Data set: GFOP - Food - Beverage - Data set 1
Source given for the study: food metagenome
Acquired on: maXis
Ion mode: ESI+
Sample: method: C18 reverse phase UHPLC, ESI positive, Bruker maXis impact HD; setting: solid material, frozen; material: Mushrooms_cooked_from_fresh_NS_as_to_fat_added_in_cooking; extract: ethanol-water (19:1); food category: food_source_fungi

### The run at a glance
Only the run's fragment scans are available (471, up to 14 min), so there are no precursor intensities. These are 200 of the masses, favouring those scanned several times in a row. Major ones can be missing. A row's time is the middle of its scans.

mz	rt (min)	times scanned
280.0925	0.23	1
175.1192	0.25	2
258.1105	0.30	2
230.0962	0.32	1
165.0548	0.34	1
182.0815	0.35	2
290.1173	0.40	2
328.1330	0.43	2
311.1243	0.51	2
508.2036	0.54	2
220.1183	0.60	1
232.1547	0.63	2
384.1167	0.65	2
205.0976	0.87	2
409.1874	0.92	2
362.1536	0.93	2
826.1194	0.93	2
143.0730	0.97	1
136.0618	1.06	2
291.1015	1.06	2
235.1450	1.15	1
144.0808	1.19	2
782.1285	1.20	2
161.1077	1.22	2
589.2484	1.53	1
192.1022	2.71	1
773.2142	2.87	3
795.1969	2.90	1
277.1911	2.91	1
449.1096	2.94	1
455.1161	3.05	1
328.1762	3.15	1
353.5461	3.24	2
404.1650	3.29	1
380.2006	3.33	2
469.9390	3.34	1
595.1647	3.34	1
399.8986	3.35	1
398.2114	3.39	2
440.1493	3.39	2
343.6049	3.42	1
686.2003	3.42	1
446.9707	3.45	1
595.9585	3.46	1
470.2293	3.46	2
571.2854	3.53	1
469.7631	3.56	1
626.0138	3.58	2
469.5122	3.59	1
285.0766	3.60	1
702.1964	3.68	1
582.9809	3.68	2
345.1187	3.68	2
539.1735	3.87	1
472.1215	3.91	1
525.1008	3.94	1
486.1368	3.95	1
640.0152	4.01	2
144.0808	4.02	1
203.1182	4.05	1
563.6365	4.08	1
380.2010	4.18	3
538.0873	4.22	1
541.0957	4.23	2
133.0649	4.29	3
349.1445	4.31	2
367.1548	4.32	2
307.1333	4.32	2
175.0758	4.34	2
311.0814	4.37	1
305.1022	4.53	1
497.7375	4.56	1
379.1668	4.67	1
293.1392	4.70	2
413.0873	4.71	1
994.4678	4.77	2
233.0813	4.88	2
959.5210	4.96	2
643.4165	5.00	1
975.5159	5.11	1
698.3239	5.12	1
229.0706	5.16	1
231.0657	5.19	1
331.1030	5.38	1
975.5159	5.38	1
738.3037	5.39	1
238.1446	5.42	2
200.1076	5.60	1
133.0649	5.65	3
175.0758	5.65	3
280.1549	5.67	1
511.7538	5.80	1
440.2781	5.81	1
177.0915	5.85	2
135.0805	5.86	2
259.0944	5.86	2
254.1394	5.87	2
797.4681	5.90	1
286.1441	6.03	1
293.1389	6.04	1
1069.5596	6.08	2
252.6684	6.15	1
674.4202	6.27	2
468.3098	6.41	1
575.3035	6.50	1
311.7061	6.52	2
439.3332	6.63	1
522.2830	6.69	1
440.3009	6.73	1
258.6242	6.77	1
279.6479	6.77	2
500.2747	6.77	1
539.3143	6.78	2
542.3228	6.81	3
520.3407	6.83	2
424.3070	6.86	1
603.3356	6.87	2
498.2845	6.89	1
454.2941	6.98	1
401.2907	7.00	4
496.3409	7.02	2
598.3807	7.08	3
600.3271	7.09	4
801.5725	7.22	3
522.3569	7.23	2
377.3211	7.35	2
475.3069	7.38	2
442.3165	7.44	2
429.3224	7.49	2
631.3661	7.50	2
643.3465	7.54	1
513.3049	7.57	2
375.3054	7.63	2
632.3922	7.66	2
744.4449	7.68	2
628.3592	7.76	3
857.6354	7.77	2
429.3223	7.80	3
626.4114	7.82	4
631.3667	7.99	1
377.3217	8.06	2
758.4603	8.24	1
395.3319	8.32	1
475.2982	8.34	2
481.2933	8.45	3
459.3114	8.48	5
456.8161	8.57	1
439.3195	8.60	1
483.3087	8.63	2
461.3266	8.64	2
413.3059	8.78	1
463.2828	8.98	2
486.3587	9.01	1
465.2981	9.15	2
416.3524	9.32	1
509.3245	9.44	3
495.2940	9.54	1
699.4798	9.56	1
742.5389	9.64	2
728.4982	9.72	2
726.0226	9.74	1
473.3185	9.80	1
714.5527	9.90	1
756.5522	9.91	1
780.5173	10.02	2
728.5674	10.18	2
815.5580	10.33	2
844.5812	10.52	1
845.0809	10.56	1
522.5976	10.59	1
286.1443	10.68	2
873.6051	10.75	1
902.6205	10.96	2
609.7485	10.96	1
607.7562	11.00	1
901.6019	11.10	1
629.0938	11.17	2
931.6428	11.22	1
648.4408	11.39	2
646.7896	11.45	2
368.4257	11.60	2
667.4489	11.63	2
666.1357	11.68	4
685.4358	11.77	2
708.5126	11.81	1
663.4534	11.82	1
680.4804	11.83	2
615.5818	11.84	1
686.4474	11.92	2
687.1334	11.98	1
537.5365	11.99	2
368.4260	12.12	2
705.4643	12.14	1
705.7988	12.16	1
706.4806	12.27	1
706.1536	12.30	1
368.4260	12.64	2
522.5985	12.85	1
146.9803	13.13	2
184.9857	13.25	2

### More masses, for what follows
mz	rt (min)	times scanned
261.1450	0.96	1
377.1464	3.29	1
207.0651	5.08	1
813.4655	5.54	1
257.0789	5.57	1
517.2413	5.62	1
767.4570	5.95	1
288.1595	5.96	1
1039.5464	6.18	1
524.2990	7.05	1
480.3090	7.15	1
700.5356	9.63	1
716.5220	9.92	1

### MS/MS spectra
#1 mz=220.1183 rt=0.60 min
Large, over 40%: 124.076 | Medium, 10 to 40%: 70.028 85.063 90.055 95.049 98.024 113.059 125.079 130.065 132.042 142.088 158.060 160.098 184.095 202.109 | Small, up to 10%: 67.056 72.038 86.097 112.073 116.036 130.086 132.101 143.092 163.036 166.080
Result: [M+H]+ of C9H17NO5, probably pantothenic acid, CC(C)(CO)C(O)C(=O)NCCC(=O)O. This scan alone may not settle the call. Confidence 0.76.
Chance of each structure for C9H17NO5 [M+H]+:
pantothenic acid, CC(C)(CO)C(O)C(=O)NCCC(=O)O: 0.76
3-[(3,5-dihydroxy-3-methylpentanoyl)amino]propanoic acid, CC(O)(CCO)CC(=O)NCCC(=O)O: 0.03
something else: 0.21
Fragment ions:
130.086: C6H12NO2+ loss of C3H6O3
130.065: C9H8N+
124.076: C7H10NO+
113.059: C6H9O2+
98.024: C4H4NO2+
95.049: C6H7O+
90.055: C3H8NO2+
86.097: C5H12N+
70.028: C3H4NO+

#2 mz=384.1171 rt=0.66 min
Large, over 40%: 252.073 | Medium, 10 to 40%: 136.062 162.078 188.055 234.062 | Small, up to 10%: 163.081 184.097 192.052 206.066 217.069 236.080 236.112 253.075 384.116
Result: [M+H]+ of S-N6-succinyladenosine (C14H17N5O8); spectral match. O=C(O)CC(Nc1ncnc2c1ncn2C1OC(CO)C(O)C1O)C(=O)O.
Fragment ions:
384.116: C14H18N5O8+ (precursor)
252.073: C9H10N5O4+
206.066: C7H12NO6+
192.052: C7H6N5O2+
188.055: C7H10NO5+
162.078: C7H8N5+
136.062: C5H6N5+ protonated adenine

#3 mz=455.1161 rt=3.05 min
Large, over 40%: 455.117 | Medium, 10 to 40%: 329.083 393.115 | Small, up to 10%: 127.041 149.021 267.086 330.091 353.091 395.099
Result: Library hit: Licoagroside B; C18H24O12; [M+Na]+; Cc1occc(=O)c1OC1OC(COC(=O)CC(C)(O)CC(=O)O)C(O)C(O)C1O. No standard was run, so an isomer is possible.
Fragment ions:
455.117: C18H24NaO12+ (precursor)
395.099: C18H19O10+
393.115: C17H22NaO9+ loss of CH2O3
267.086: C13H15O6+
149.021: C6H6NaO3+

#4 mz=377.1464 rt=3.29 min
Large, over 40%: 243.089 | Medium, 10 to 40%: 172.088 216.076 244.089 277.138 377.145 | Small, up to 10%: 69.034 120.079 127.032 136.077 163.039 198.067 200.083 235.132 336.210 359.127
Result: Level 3: C17H20N4O6 | [M+H]+ | Riboflavin or isomer | OC(C(O)CO)C(O)Cn1c2nc(=O)[nH]c(=O)c-2nc2cc(C)c(C)cc21.
Fragment ions:
377.145: C17H21N4O6+ (precursor)
243.089: C12H11N4O2+
200.083: C11H10N3O+
198.067: C11H8N3O+
172.088: C12H12O+•
69.034: C4H5O+

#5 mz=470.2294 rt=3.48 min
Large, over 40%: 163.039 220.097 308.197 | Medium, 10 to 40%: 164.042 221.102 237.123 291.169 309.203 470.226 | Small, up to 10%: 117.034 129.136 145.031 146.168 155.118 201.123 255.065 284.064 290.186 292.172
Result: [M+H]+ of Di-caffeoyl-spermidine (C25H31N3O6); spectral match. O=C(C=Cc1ccc(O)c(O)c1)NCCCCNCCCNC(=O)C=Cc1ccc(O)c(O)c1.
Fragment ions:
470.226: C25H32N3O6+ (precursor)
308.197: C16H26N3O3+
220.097: C12H14NO3+
163.039: C9H7O3+ caffeoyl acylium

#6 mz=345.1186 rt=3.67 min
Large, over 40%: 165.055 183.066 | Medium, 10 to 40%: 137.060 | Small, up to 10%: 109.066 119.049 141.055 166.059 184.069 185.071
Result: [M+H]+ of C15H20O9; a weak lead is Annphenone, COc1cc(OC2OC(CO)C(O)C(O)C2O)cc(O)c1C(C)=O or something close to it. Confidence 0.52.
Chance of each structure for C15H20O9 [M+H]+:
Annphenone, COc1cc(OC2OC(CO)C(O)C(O)C2O)cc(O)c1C(C)=O: 0.16
pleoside, COc1cc(O)c(C(C)=O)c(OC2OC(CO)C(O)C(O)C2O)c1: 0.10
something else: 0.74
Fragment ions:
183.066: C9H11O4+
165.055: C9H9O3+
137.060: C8H9O2+

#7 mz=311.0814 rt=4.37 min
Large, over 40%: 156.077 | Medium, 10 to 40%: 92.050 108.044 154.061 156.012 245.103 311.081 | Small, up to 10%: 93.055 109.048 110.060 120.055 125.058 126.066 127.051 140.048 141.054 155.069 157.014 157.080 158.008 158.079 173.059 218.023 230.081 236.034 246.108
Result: [M+H]+ of C12H14N4O4S, probably Sulfadimethoxine, COc1cc(NS(=O)(=O)c2ccc(N)cc2)nc(OC)n1. Confidence 0.79. Likely class: Benzene and substituted derivatives.
Chance of each structure for C12H14N4O4S [M+H]+:
Sulfadimethoxine, COc1cc(NS(=O)(=O)c2ccc(N)cc2)nc(OC)n1: 0.79
sulphamoprine, COc1cc(OC)nc(NS(=O)(=O)c2ccc(N)cc2)n1: 0.09
Sulfadoxine, COc1ncnc(NS(=O)(=O)c2ccc(N)cc2)c1OC: 0.05
something else: 0.07
Fragment ions:
311.081: C12H15N4O4S+ (precursor)
245.103: C12H13N4O2+ loss of H2O2S
218.023: C6H8N3O4S+ loss of C6H7N
156.077: C6H10N3O2+
156.012: C6H6NO2S+
154.061: C6H8N3O2+
141.054: C7H9O3+
108.044: C6H6NO+
92.050: C6H6N+

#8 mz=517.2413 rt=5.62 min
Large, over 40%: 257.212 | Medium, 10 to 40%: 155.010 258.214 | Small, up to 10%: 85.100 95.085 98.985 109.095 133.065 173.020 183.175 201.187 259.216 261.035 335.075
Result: Tentatively the lipid LPI 12:0 (C21H41O12P, [M+H]+). Confidence 0.67.
Fragment ions:
257.212: C15H29O3+
183.175: C12H23O+
155.010: C3H8O5P+
98.985: H4O4P+

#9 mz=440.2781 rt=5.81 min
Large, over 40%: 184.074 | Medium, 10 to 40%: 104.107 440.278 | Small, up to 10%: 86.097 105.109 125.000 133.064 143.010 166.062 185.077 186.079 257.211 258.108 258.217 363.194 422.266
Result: [M+H]+ of LPC 12:0, C20H42NO7P (rule-based lipid annotation). Branching and the place of the chain on the backbone are not determined.
Fragment ions:
440.278: C20H43NO7P+ (precursor)
422.266: C20H41NO6P+ loss of H2O
257.211: C15H29O3+
184.074: C5H15NO4P+
125.000: C2H6O4P+
104.107: C5H14NO+
86.097: C5H12N+

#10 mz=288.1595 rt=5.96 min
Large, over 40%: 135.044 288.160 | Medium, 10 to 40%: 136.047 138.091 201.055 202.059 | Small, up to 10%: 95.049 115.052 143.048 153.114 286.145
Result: [M+H]+ of C17H21NO3, probably Piperanine, O=C(C=CCCc1ccc2c(c1)OCO2)N1CCCCC1. Confidence 0.81.
Chance of each structure for C17H21NO3 [M+H]+:
Piperanine, O=C(C=CCCc1ccc2c(c1)OCO2)N1CCCCC1: 0.81
something else: 0.19
Fragment ions:
288.160: C17H22NO3+ (precursor)
201.055: C12H9O3+ loss of C5H13N
143.048: C10H7O+
138.091: C8H12NO+
135.044: C8H7O2+ methylenedioxybenzyl or methoxybenzoyl
95.049: C6H7O+

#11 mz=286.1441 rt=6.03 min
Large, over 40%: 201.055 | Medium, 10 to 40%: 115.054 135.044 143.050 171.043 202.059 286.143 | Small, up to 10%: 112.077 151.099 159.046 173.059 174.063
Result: C17H19NO3, seen as [M+H]+. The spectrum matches Piperine, O=C(C=CC=Cc1ccc2c(c1)OCO2)N1CCCCC1 (MSI level 2).
Fragment ions:
286.143: C17H20NO3+ (precursor)
201.055: C12H9O3+ loss of C5H11N
173.059: C11H9O2+
143.050: C10H7O+
135.044: C8H7O2+
115.054: C9H7+

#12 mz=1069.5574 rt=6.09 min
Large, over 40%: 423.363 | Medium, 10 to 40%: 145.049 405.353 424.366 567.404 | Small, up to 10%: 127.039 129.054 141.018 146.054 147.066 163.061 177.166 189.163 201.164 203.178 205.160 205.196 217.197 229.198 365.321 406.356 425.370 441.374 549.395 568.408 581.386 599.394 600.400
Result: [M+H]+ of C54H84O21; probably Soyasaponin bg, CC1=C(O)C(=O)CC(OC2CC(C)(C)CC3C4=CCC5C6(C)CCC(OC7OC(C(=O)O)C(O)C(O)C7OC7OC(CO)C(O)C(O)C7OC7OC(C)C(O)C(O)C7O)C(C)(CO)C6CCC5(C)C4(C)CCC23C)O1 or a near isomer. Confidence 0.72.
Fragment ions:
599.394: C36H55O7+
441.374: C30H49O2+
423.363: C30H47O+
405.353: C30H45+
365.321: C27H41+
147.066: C6H11O4+
145.049: C6H9O4+
141.018: C6H5O4+
129.054: C6H9O3+
127.039: C6H7O3+

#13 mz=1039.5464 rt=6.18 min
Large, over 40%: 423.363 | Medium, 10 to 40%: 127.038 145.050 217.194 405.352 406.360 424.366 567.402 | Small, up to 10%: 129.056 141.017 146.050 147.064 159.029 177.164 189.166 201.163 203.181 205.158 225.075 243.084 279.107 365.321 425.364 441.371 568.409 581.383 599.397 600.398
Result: [M+H]+ of C53H82O20; probably 3-Rha(1-2)Ara(1-2)GluA-22-DDMP Soyasaponenol B (NMR), CC1=C(O)C(=O)CC(OC2CC(C)(C)CC3C4=CCC5C6(C)CCC(OC7OC(C(=O)O)C(O)C(O)C7OC7OCC(O)C(O)C7OC7OC(C)C(O)C(O)C7O)C(C)(CO)C6CCC5(C)C4(C)CCC23C)O1 or a near isomer. Confidence 0.80. Likely class: Organooxygen compounds.
Fragment ions:
599.397: C36H55O7+
581.383: C36H53O6+
441.371: C30H49O2+
425.364: C26H49O4+
423.363: C30H47O+
406.360: C30H46+•
405.352: C30H45+
365.321: C27H41+
279.107: C11H19O8+
201.163: C15H21+
159.029: C6H7O5+
145.050: C6H9O4+
141.017: C6H5O4+
129.056: C6H9O3+

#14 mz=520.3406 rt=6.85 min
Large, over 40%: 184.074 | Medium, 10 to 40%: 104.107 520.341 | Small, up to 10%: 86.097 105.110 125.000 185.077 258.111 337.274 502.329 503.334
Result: [M+H]+ of LPC 18:2, C26H50NO7P (rule-based lipid annotation).
Fragment ions:
520.341: C26H51NO7P+ (precursor)
184.074: C5H15NO4P+
125.000: C2H6O4P+
104.107: C5H14NO+
86.097: C5H12N+

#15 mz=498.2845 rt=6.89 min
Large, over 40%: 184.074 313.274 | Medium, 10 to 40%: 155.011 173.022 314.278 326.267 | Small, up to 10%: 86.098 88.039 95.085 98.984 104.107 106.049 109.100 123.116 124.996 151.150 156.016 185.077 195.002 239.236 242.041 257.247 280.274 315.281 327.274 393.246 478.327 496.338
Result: Tentatively the lipid LPS 16:0 (C22H44NO9P, [M+H]+). Confidence 0.69.
Fragment ions:
313.274: C19H37O3+
184.074: C5H15NO4P+
173.022: C3H10O6P+
155.011: C3H8O5P+
98.984: H4O4P+
88.039: C3H6NO2+

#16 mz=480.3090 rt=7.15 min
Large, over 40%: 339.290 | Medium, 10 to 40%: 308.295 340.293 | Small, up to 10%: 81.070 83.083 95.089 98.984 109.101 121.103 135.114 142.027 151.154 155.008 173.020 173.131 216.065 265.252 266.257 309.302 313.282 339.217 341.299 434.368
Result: lysophosphatidylethanolamine; LPE 18:1; C23H46NO7P; [M+H]+.
Fragment ions:
339.290: C21H39O3+
308.295: C20H38NO+

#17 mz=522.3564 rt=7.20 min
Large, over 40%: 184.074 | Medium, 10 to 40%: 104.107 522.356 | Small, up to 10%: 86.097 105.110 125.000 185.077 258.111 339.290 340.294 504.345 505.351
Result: lysophosphatidylcholine; LPC 18:1; C26H52NO7P; [M+H]+. The chain is known only by its carbons and double bonds.
Fragment ions:
522.356: C26H53NO7P+ (precursor)
504.345: C26H51NO6P+ loss of H2O
339.290: C21H39O3+
184.074: C5H15NO4P+
125.000: C2H6O4P+
104.107: C5H14NO+

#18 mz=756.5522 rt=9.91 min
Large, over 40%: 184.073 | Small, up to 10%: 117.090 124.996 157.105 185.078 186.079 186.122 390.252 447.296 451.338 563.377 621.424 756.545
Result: PC 34:3, C42H78NO8P, [M+H]+; phosphatidylcholine by its class-specific fragments.
Fragment ions:
184.073: C5H15NO4P+

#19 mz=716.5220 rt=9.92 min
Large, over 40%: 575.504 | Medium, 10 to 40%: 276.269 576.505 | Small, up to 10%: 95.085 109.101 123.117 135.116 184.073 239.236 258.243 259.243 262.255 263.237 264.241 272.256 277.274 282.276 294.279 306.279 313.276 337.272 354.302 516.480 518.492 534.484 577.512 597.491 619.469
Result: Fragments are those of a phosphatidylethanolamine. Mass fits PE 34:2, C39H74NO8P, as [M+H]+.
Fragment ions:
575.504: C37H67O4+
516.480: C34H62NO2+
354.302: C21H40NO3+
306.279: C20H36NO+
276.269: C19H34N+
263.237: C18H31O+
259.243: C19H31+
258.243: C15H32NO2+
109.101: C8H13+

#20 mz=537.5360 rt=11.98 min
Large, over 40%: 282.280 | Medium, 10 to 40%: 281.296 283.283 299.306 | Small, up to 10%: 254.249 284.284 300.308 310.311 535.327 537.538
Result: [M+H]+ of C34H68N2O2; a weak lead is N-[2-(hexadecanoylamino)ethyl]hexadecanamide, CCCCCCCCCCCCCCCC(=O)NCCNC(=O)CCCCCCCCCCCCCCC or something close to it. Confidence 0.68. Likely class: Fatty Acyls.
Fragment ions:
537.538: C34H69N2O2+ (precursor)
299.306: C18H39N2O+
282.280: C18H36NO+
281.296: C18H37N2+

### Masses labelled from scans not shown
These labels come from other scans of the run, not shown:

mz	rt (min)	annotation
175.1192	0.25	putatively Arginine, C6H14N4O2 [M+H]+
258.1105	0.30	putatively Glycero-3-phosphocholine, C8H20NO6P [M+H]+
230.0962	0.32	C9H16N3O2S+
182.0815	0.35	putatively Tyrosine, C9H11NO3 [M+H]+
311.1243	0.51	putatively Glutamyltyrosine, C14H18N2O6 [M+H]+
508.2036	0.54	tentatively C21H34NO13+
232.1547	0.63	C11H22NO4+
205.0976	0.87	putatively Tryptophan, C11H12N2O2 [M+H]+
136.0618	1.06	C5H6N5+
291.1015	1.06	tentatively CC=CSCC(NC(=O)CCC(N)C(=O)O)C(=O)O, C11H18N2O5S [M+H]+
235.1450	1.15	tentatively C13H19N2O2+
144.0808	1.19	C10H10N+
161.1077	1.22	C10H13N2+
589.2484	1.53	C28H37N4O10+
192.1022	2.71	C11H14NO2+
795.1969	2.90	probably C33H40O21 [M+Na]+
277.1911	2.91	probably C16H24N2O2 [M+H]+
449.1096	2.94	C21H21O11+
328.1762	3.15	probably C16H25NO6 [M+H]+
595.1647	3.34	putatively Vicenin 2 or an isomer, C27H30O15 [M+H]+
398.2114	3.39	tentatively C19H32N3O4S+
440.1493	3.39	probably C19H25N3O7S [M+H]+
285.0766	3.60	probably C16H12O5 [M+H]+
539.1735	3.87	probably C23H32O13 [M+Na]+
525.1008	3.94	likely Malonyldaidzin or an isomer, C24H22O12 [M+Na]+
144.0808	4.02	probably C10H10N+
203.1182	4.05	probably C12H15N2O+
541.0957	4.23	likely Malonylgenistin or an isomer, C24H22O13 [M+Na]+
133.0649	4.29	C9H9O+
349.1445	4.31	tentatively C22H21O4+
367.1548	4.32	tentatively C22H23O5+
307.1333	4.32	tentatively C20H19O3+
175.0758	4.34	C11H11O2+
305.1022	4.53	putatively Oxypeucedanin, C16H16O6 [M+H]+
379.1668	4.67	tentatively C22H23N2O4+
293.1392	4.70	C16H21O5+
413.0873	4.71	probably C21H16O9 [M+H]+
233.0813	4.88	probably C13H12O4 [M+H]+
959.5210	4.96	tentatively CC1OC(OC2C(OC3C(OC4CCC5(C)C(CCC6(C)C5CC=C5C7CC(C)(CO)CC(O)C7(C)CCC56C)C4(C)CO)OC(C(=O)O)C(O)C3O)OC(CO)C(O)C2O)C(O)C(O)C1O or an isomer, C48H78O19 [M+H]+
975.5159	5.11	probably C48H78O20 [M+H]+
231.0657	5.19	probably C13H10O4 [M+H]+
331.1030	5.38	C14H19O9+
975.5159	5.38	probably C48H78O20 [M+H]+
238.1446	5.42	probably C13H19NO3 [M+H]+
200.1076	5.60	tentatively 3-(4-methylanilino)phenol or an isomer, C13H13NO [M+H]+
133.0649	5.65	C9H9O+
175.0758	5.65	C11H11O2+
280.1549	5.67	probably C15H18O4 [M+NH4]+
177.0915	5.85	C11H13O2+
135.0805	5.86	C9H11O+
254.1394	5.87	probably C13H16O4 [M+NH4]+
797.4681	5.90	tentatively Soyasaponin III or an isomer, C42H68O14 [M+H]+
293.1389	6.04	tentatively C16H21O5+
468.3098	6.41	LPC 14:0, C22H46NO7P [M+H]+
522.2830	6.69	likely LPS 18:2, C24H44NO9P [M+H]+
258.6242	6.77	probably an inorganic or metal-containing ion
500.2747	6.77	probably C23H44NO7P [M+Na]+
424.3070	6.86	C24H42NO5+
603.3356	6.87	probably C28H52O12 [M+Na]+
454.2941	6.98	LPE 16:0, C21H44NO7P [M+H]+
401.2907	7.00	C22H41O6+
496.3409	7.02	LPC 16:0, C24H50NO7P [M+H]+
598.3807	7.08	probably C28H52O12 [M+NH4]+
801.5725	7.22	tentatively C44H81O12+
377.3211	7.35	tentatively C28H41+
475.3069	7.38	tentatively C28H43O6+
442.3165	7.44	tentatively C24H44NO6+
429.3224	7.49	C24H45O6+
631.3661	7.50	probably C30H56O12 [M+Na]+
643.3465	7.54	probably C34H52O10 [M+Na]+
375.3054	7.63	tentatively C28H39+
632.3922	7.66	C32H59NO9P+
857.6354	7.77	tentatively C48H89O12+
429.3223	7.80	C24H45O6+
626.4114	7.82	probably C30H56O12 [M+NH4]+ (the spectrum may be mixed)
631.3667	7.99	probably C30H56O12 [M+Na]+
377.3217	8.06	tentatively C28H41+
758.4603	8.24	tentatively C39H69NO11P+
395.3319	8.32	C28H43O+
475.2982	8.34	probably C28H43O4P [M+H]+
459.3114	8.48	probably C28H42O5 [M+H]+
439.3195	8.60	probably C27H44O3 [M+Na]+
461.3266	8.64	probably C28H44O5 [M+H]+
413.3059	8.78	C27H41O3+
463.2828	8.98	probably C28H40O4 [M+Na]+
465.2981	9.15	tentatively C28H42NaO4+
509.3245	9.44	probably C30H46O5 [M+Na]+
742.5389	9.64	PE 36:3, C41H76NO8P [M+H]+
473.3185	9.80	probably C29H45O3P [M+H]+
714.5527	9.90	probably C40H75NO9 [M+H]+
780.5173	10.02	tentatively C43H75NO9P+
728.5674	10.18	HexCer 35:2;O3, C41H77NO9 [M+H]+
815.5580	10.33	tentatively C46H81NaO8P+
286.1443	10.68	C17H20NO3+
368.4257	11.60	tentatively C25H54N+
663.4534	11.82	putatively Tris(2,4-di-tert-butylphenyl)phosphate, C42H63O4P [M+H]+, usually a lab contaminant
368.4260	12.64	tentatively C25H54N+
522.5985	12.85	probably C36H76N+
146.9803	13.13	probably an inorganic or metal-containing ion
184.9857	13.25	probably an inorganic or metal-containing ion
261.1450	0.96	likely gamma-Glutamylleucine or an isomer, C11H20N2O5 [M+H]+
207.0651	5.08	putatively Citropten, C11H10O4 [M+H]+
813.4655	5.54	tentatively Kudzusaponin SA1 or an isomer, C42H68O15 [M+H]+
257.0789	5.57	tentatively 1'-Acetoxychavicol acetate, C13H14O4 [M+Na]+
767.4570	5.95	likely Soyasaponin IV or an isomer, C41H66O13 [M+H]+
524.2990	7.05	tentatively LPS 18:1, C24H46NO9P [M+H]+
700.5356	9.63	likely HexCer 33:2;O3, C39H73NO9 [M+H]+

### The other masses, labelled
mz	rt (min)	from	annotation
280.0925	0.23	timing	probably [M+Na]+ of the molecule that gives 258.1105 (putatively Glycero-3-phosphocholine)
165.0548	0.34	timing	probably [M+H-NH3]+ of the molecule that gives 182.0815 (putatively Tyrosine)
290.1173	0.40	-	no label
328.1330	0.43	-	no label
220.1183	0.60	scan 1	likely pantothenic acid, C9H17NO5 [M+H]+
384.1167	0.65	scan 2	putatively S-N6-succinyladenosine, C14H17N5O8 [M+H]+
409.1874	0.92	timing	probably [2M+H]+ of the molecule that gives 205.0976 (putatively Tryptophan)
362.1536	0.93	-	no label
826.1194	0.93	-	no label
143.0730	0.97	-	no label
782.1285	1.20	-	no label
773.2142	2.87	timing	probably [M+H]+ of the molecule that gives 795.1969 (C33H40O21)
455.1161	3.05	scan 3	putatively Licoagroside B or an isomer, C18H24O12 [M+Na]+
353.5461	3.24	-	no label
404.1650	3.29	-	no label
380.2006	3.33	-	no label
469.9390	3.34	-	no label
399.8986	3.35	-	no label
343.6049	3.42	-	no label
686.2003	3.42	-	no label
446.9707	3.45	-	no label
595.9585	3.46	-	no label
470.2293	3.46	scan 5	putatively Di-caffeoyl-spermidine, C25H31N3O6 [M+H]+
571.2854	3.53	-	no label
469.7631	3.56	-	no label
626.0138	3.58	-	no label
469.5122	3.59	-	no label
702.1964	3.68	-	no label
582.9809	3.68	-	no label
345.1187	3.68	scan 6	tentatively Annphenone or an isomer, C15H20O9 [M+H]+
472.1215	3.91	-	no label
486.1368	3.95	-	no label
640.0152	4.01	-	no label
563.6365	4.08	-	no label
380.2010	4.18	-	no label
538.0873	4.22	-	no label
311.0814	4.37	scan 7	likely Sulfadimethoxine, C12H14N4O4S [M+H]+, often an added standard
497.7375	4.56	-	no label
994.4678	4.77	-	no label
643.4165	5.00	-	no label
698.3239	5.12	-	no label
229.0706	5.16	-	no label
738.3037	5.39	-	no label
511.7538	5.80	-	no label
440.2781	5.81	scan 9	LPC 12:0, C20H42NO7P [M+H]+
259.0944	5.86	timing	probably [M+Na]+ of the molecule that gives 254.1394 (C13H16O4)
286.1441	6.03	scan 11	putatively Piperine, C17H19NO3 [M+H]+
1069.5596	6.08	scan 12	likely Soyasaponin bg or an isomer, C54H84O21 [M+H]+
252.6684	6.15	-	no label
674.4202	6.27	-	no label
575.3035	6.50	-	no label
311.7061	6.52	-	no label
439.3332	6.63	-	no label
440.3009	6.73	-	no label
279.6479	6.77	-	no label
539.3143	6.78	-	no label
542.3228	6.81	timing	probably [M+Na]+ of the molecule that gives 520.3407 (LPC 18:2)
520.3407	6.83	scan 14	LPC 18:2, C26H50NO7P [M+H]+
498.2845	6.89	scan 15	tentatively LPS 16:0, C22H44NO9P [M+H]+
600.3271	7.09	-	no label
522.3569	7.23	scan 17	LPC 18:1, C26H52NO7P [M+H]+
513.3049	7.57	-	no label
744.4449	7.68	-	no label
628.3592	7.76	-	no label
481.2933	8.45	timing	probably [M+Na]+ of the molecule that gives 459.3114 (C28H42O5)
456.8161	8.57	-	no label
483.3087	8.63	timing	probably [M+Na]+ of the molecule that gives 461.3266 (C28H44O5)
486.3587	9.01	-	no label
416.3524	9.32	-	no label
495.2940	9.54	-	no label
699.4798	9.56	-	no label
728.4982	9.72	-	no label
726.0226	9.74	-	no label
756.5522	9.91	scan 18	PC 34:3, C42H78NO8P [M+H]+
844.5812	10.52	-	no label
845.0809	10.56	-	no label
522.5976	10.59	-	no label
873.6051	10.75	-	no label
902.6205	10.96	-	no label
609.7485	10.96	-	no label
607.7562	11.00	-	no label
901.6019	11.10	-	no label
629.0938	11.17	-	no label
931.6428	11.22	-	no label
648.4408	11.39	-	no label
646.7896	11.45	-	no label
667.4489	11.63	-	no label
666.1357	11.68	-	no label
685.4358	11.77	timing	probably [M+Na]+ of the molecule that gives 663.4534 (putatively Tris(2,4-di-tert-butylphenyl)phosphate), usually a lab contaminant
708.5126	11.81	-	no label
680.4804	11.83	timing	probably [M+NH4]+ of the molecule that gives 663.4534 (putatively Tris(2,4-di-tert-butylphenyl)phosphate), usually a lab contaminant
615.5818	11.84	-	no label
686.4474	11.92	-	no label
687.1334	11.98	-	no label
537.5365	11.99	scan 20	tentatively N-[2-(hexadecanoylamino)ethyl]hexadecanamide or an isomer, C34H68N2O2 [M+H]+, usually a lab contaminant
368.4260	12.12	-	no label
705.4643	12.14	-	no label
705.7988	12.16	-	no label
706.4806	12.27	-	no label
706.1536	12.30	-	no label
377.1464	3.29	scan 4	tentatively Riboflavin or an isomer, C17H20N4O6 [M+H]+
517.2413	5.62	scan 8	tentatively LPI 12:0, C21H41O12P [M+H]+, often an added standard
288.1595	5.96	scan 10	likely Piperanine, C17H21NO3 [M+H]+
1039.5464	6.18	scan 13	likely 3-Rha(1-2)Ara(1-2)GluA-22-DDMP Soyasaponenol B (NMR) or an isomer, C53H82O20 [M+H]+
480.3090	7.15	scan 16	LPE 18:1, C23H46NO7P [M+H]+
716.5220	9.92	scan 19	PE 34:2, C39H74NO8P [M+H]+

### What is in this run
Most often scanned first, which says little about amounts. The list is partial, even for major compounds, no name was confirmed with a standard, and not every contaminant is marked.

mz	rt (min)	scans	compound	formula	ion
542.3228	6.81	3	LPC 18:2	C26H50NO7P	probably [M+Na]+
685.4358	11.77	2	putatively Tris(2,4-di-tert-butylphenyl)phosphate, usually a lab contaminant	C42H63O4P	probably [M+Na]+
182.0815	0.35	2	putatively Tyrosine	C9H11NO3	[M+H]+
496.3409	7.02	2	LPC 16:0	C24H50NO7P	[M+H]+
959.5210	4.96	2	tentatively CC1OC(OC2C(OC3C(OC4CCC5(C)C(CCC6(C)C5CC=C5C7CC(C)(CO)CC(O)C7(C)CCC56C)C4(C)CO)OC(C(=O)O)C(O)C3O)OC(CO)C(O)C2O)C(O)C(O)C1O or an isomer	C48H78O19	[M+H]+
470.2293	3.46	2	putatively Di-caffeoyl-spermidine	C25H31N3O6	[M+H]+
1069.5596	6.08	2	likely Soyasaponin bg or an isomer	C54H84O21	[M+H]+
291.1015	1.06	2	tentatively CC=CSCC(NC(=O)CCC(N)C(=O)O)C(=O)O	C11H18N2O5S	[M+H]+
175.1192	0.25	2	putatively Arginine	C6H14N4O2	[M+H]+
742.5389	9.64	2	PE 36:3	C41H76NO8P	[M+H]+
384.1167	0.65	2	putatively S-N6-succinyladenosine	C14H17N5O8	[M+H]+
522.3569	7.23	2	LPC 18:1	C26H52NO7P	[M+H]+
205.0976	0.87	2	putatively Tryptophan	C11H12N2O2	[M+H]+
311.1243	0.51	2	putatively Glutamyltyrosine	C14H18N2O6	[M+H]+
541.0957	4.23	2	likely Malonylgenistin or an isomer	C24H22O13	[M+Na]+
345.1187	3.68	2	tentatively Annphenone or an isomer	C15H20O9	[M+H]+
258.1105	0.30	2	putatively Glycero-3-phosphocholine	C8H20NO6P	[M+H]+
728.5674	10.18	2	HexCer 35:2;O3	C41H77NO9	[M+H]+
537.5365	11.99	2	tentatively N-[2-(hexadecanoylamino)ethyl]hexadecanamide or an isomer, usually a lab contaminant	C34H68N2O2	[M+H]+
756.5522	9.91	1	PC 34:3	C42H78NO8P	[M+H]+
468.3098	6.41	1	LPC 14:0	C22H46NO7P	[M+H]+
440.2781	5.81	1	LPC 12:0	C20H42NO7P	[M+H]+
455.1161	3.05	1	putatively Licoagroside B or an isomer	C18H24O12	[M+Na]+
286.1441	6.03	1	putatively Piperine	C17H19NO3	[M+H]+
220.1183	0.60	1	likely pantothenic acid	C9H17NO5	[M+H]+
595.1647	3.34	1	putatively Vicenin 2 or an isomer	C27H30O15	[M+H]+
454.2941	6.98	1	LPE 16:0	C21H44NO7P	[M+H]+
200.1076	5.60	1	tentatively 3-(4-methylanilino)phenol or an isomer	C13H13NO	[M+H]+
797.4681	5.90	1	tentatively Soyasaponin III or an isomer	C42H68O14	[M+H]+
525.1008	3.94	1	likely Malonyldaidzin or an isomer	C24H22O12	[M+Na]+
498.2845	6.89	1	tentatively LPS 16:0	C22H44NO9P	[M+H]+
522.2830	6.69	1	likely LPS 18:2	C24H44NO9P	[M+H]+
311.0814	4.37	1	likely Sulfadimethoxine, often an added standard	C12H14N4O4S	[M+H]+
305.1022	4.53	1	putatively Oxypeucedanin	C16H16O6	[M+H]+
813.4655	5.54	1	tentatively Kudzusaponin SA1 or an isomer	C42H68O15	[M+H]+
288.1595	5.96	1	likely Piperanine	C17H21NO3	[M+H]+
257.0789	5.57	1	tentatively 1'-Acetoxychavicol acetate	C13H14O4	[M+Na]+
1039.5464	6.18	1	likely 3-Rha(1-2)Ara(1-2)GluA-22-DDMP Soyasaponenol B (NMR) or an isomer	C53H82O20	[M+H]+
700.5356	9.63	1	likely HexCer 33:2;O3	C39H73NO9	[M+H]+
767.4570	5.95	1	likely Soyasaponin IV or an isomer	C41H66O13	[M+H]+
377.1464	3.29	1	tentatively Riboflavin or an isomer	C17H20N4O6	[M+H]+
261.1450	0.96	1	likely gamma-Glutamylleucine or an isomer	C11H20N2O5	[M+H]+
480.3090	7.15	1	LPE 18:1	C23H46NO7P	[M+H]+
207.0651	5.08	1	putatively Citropten	C11H10O4	[M+H]+
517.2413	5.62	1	tentatively LPI 12:0, often an added standard	C21H41O12P	[M+H]+
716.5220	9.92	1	PE 34:2	C39H74NO8P	[M+H]+
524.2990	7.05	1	tentatively LPS 18:1	C24H46NO9P	[M+H]+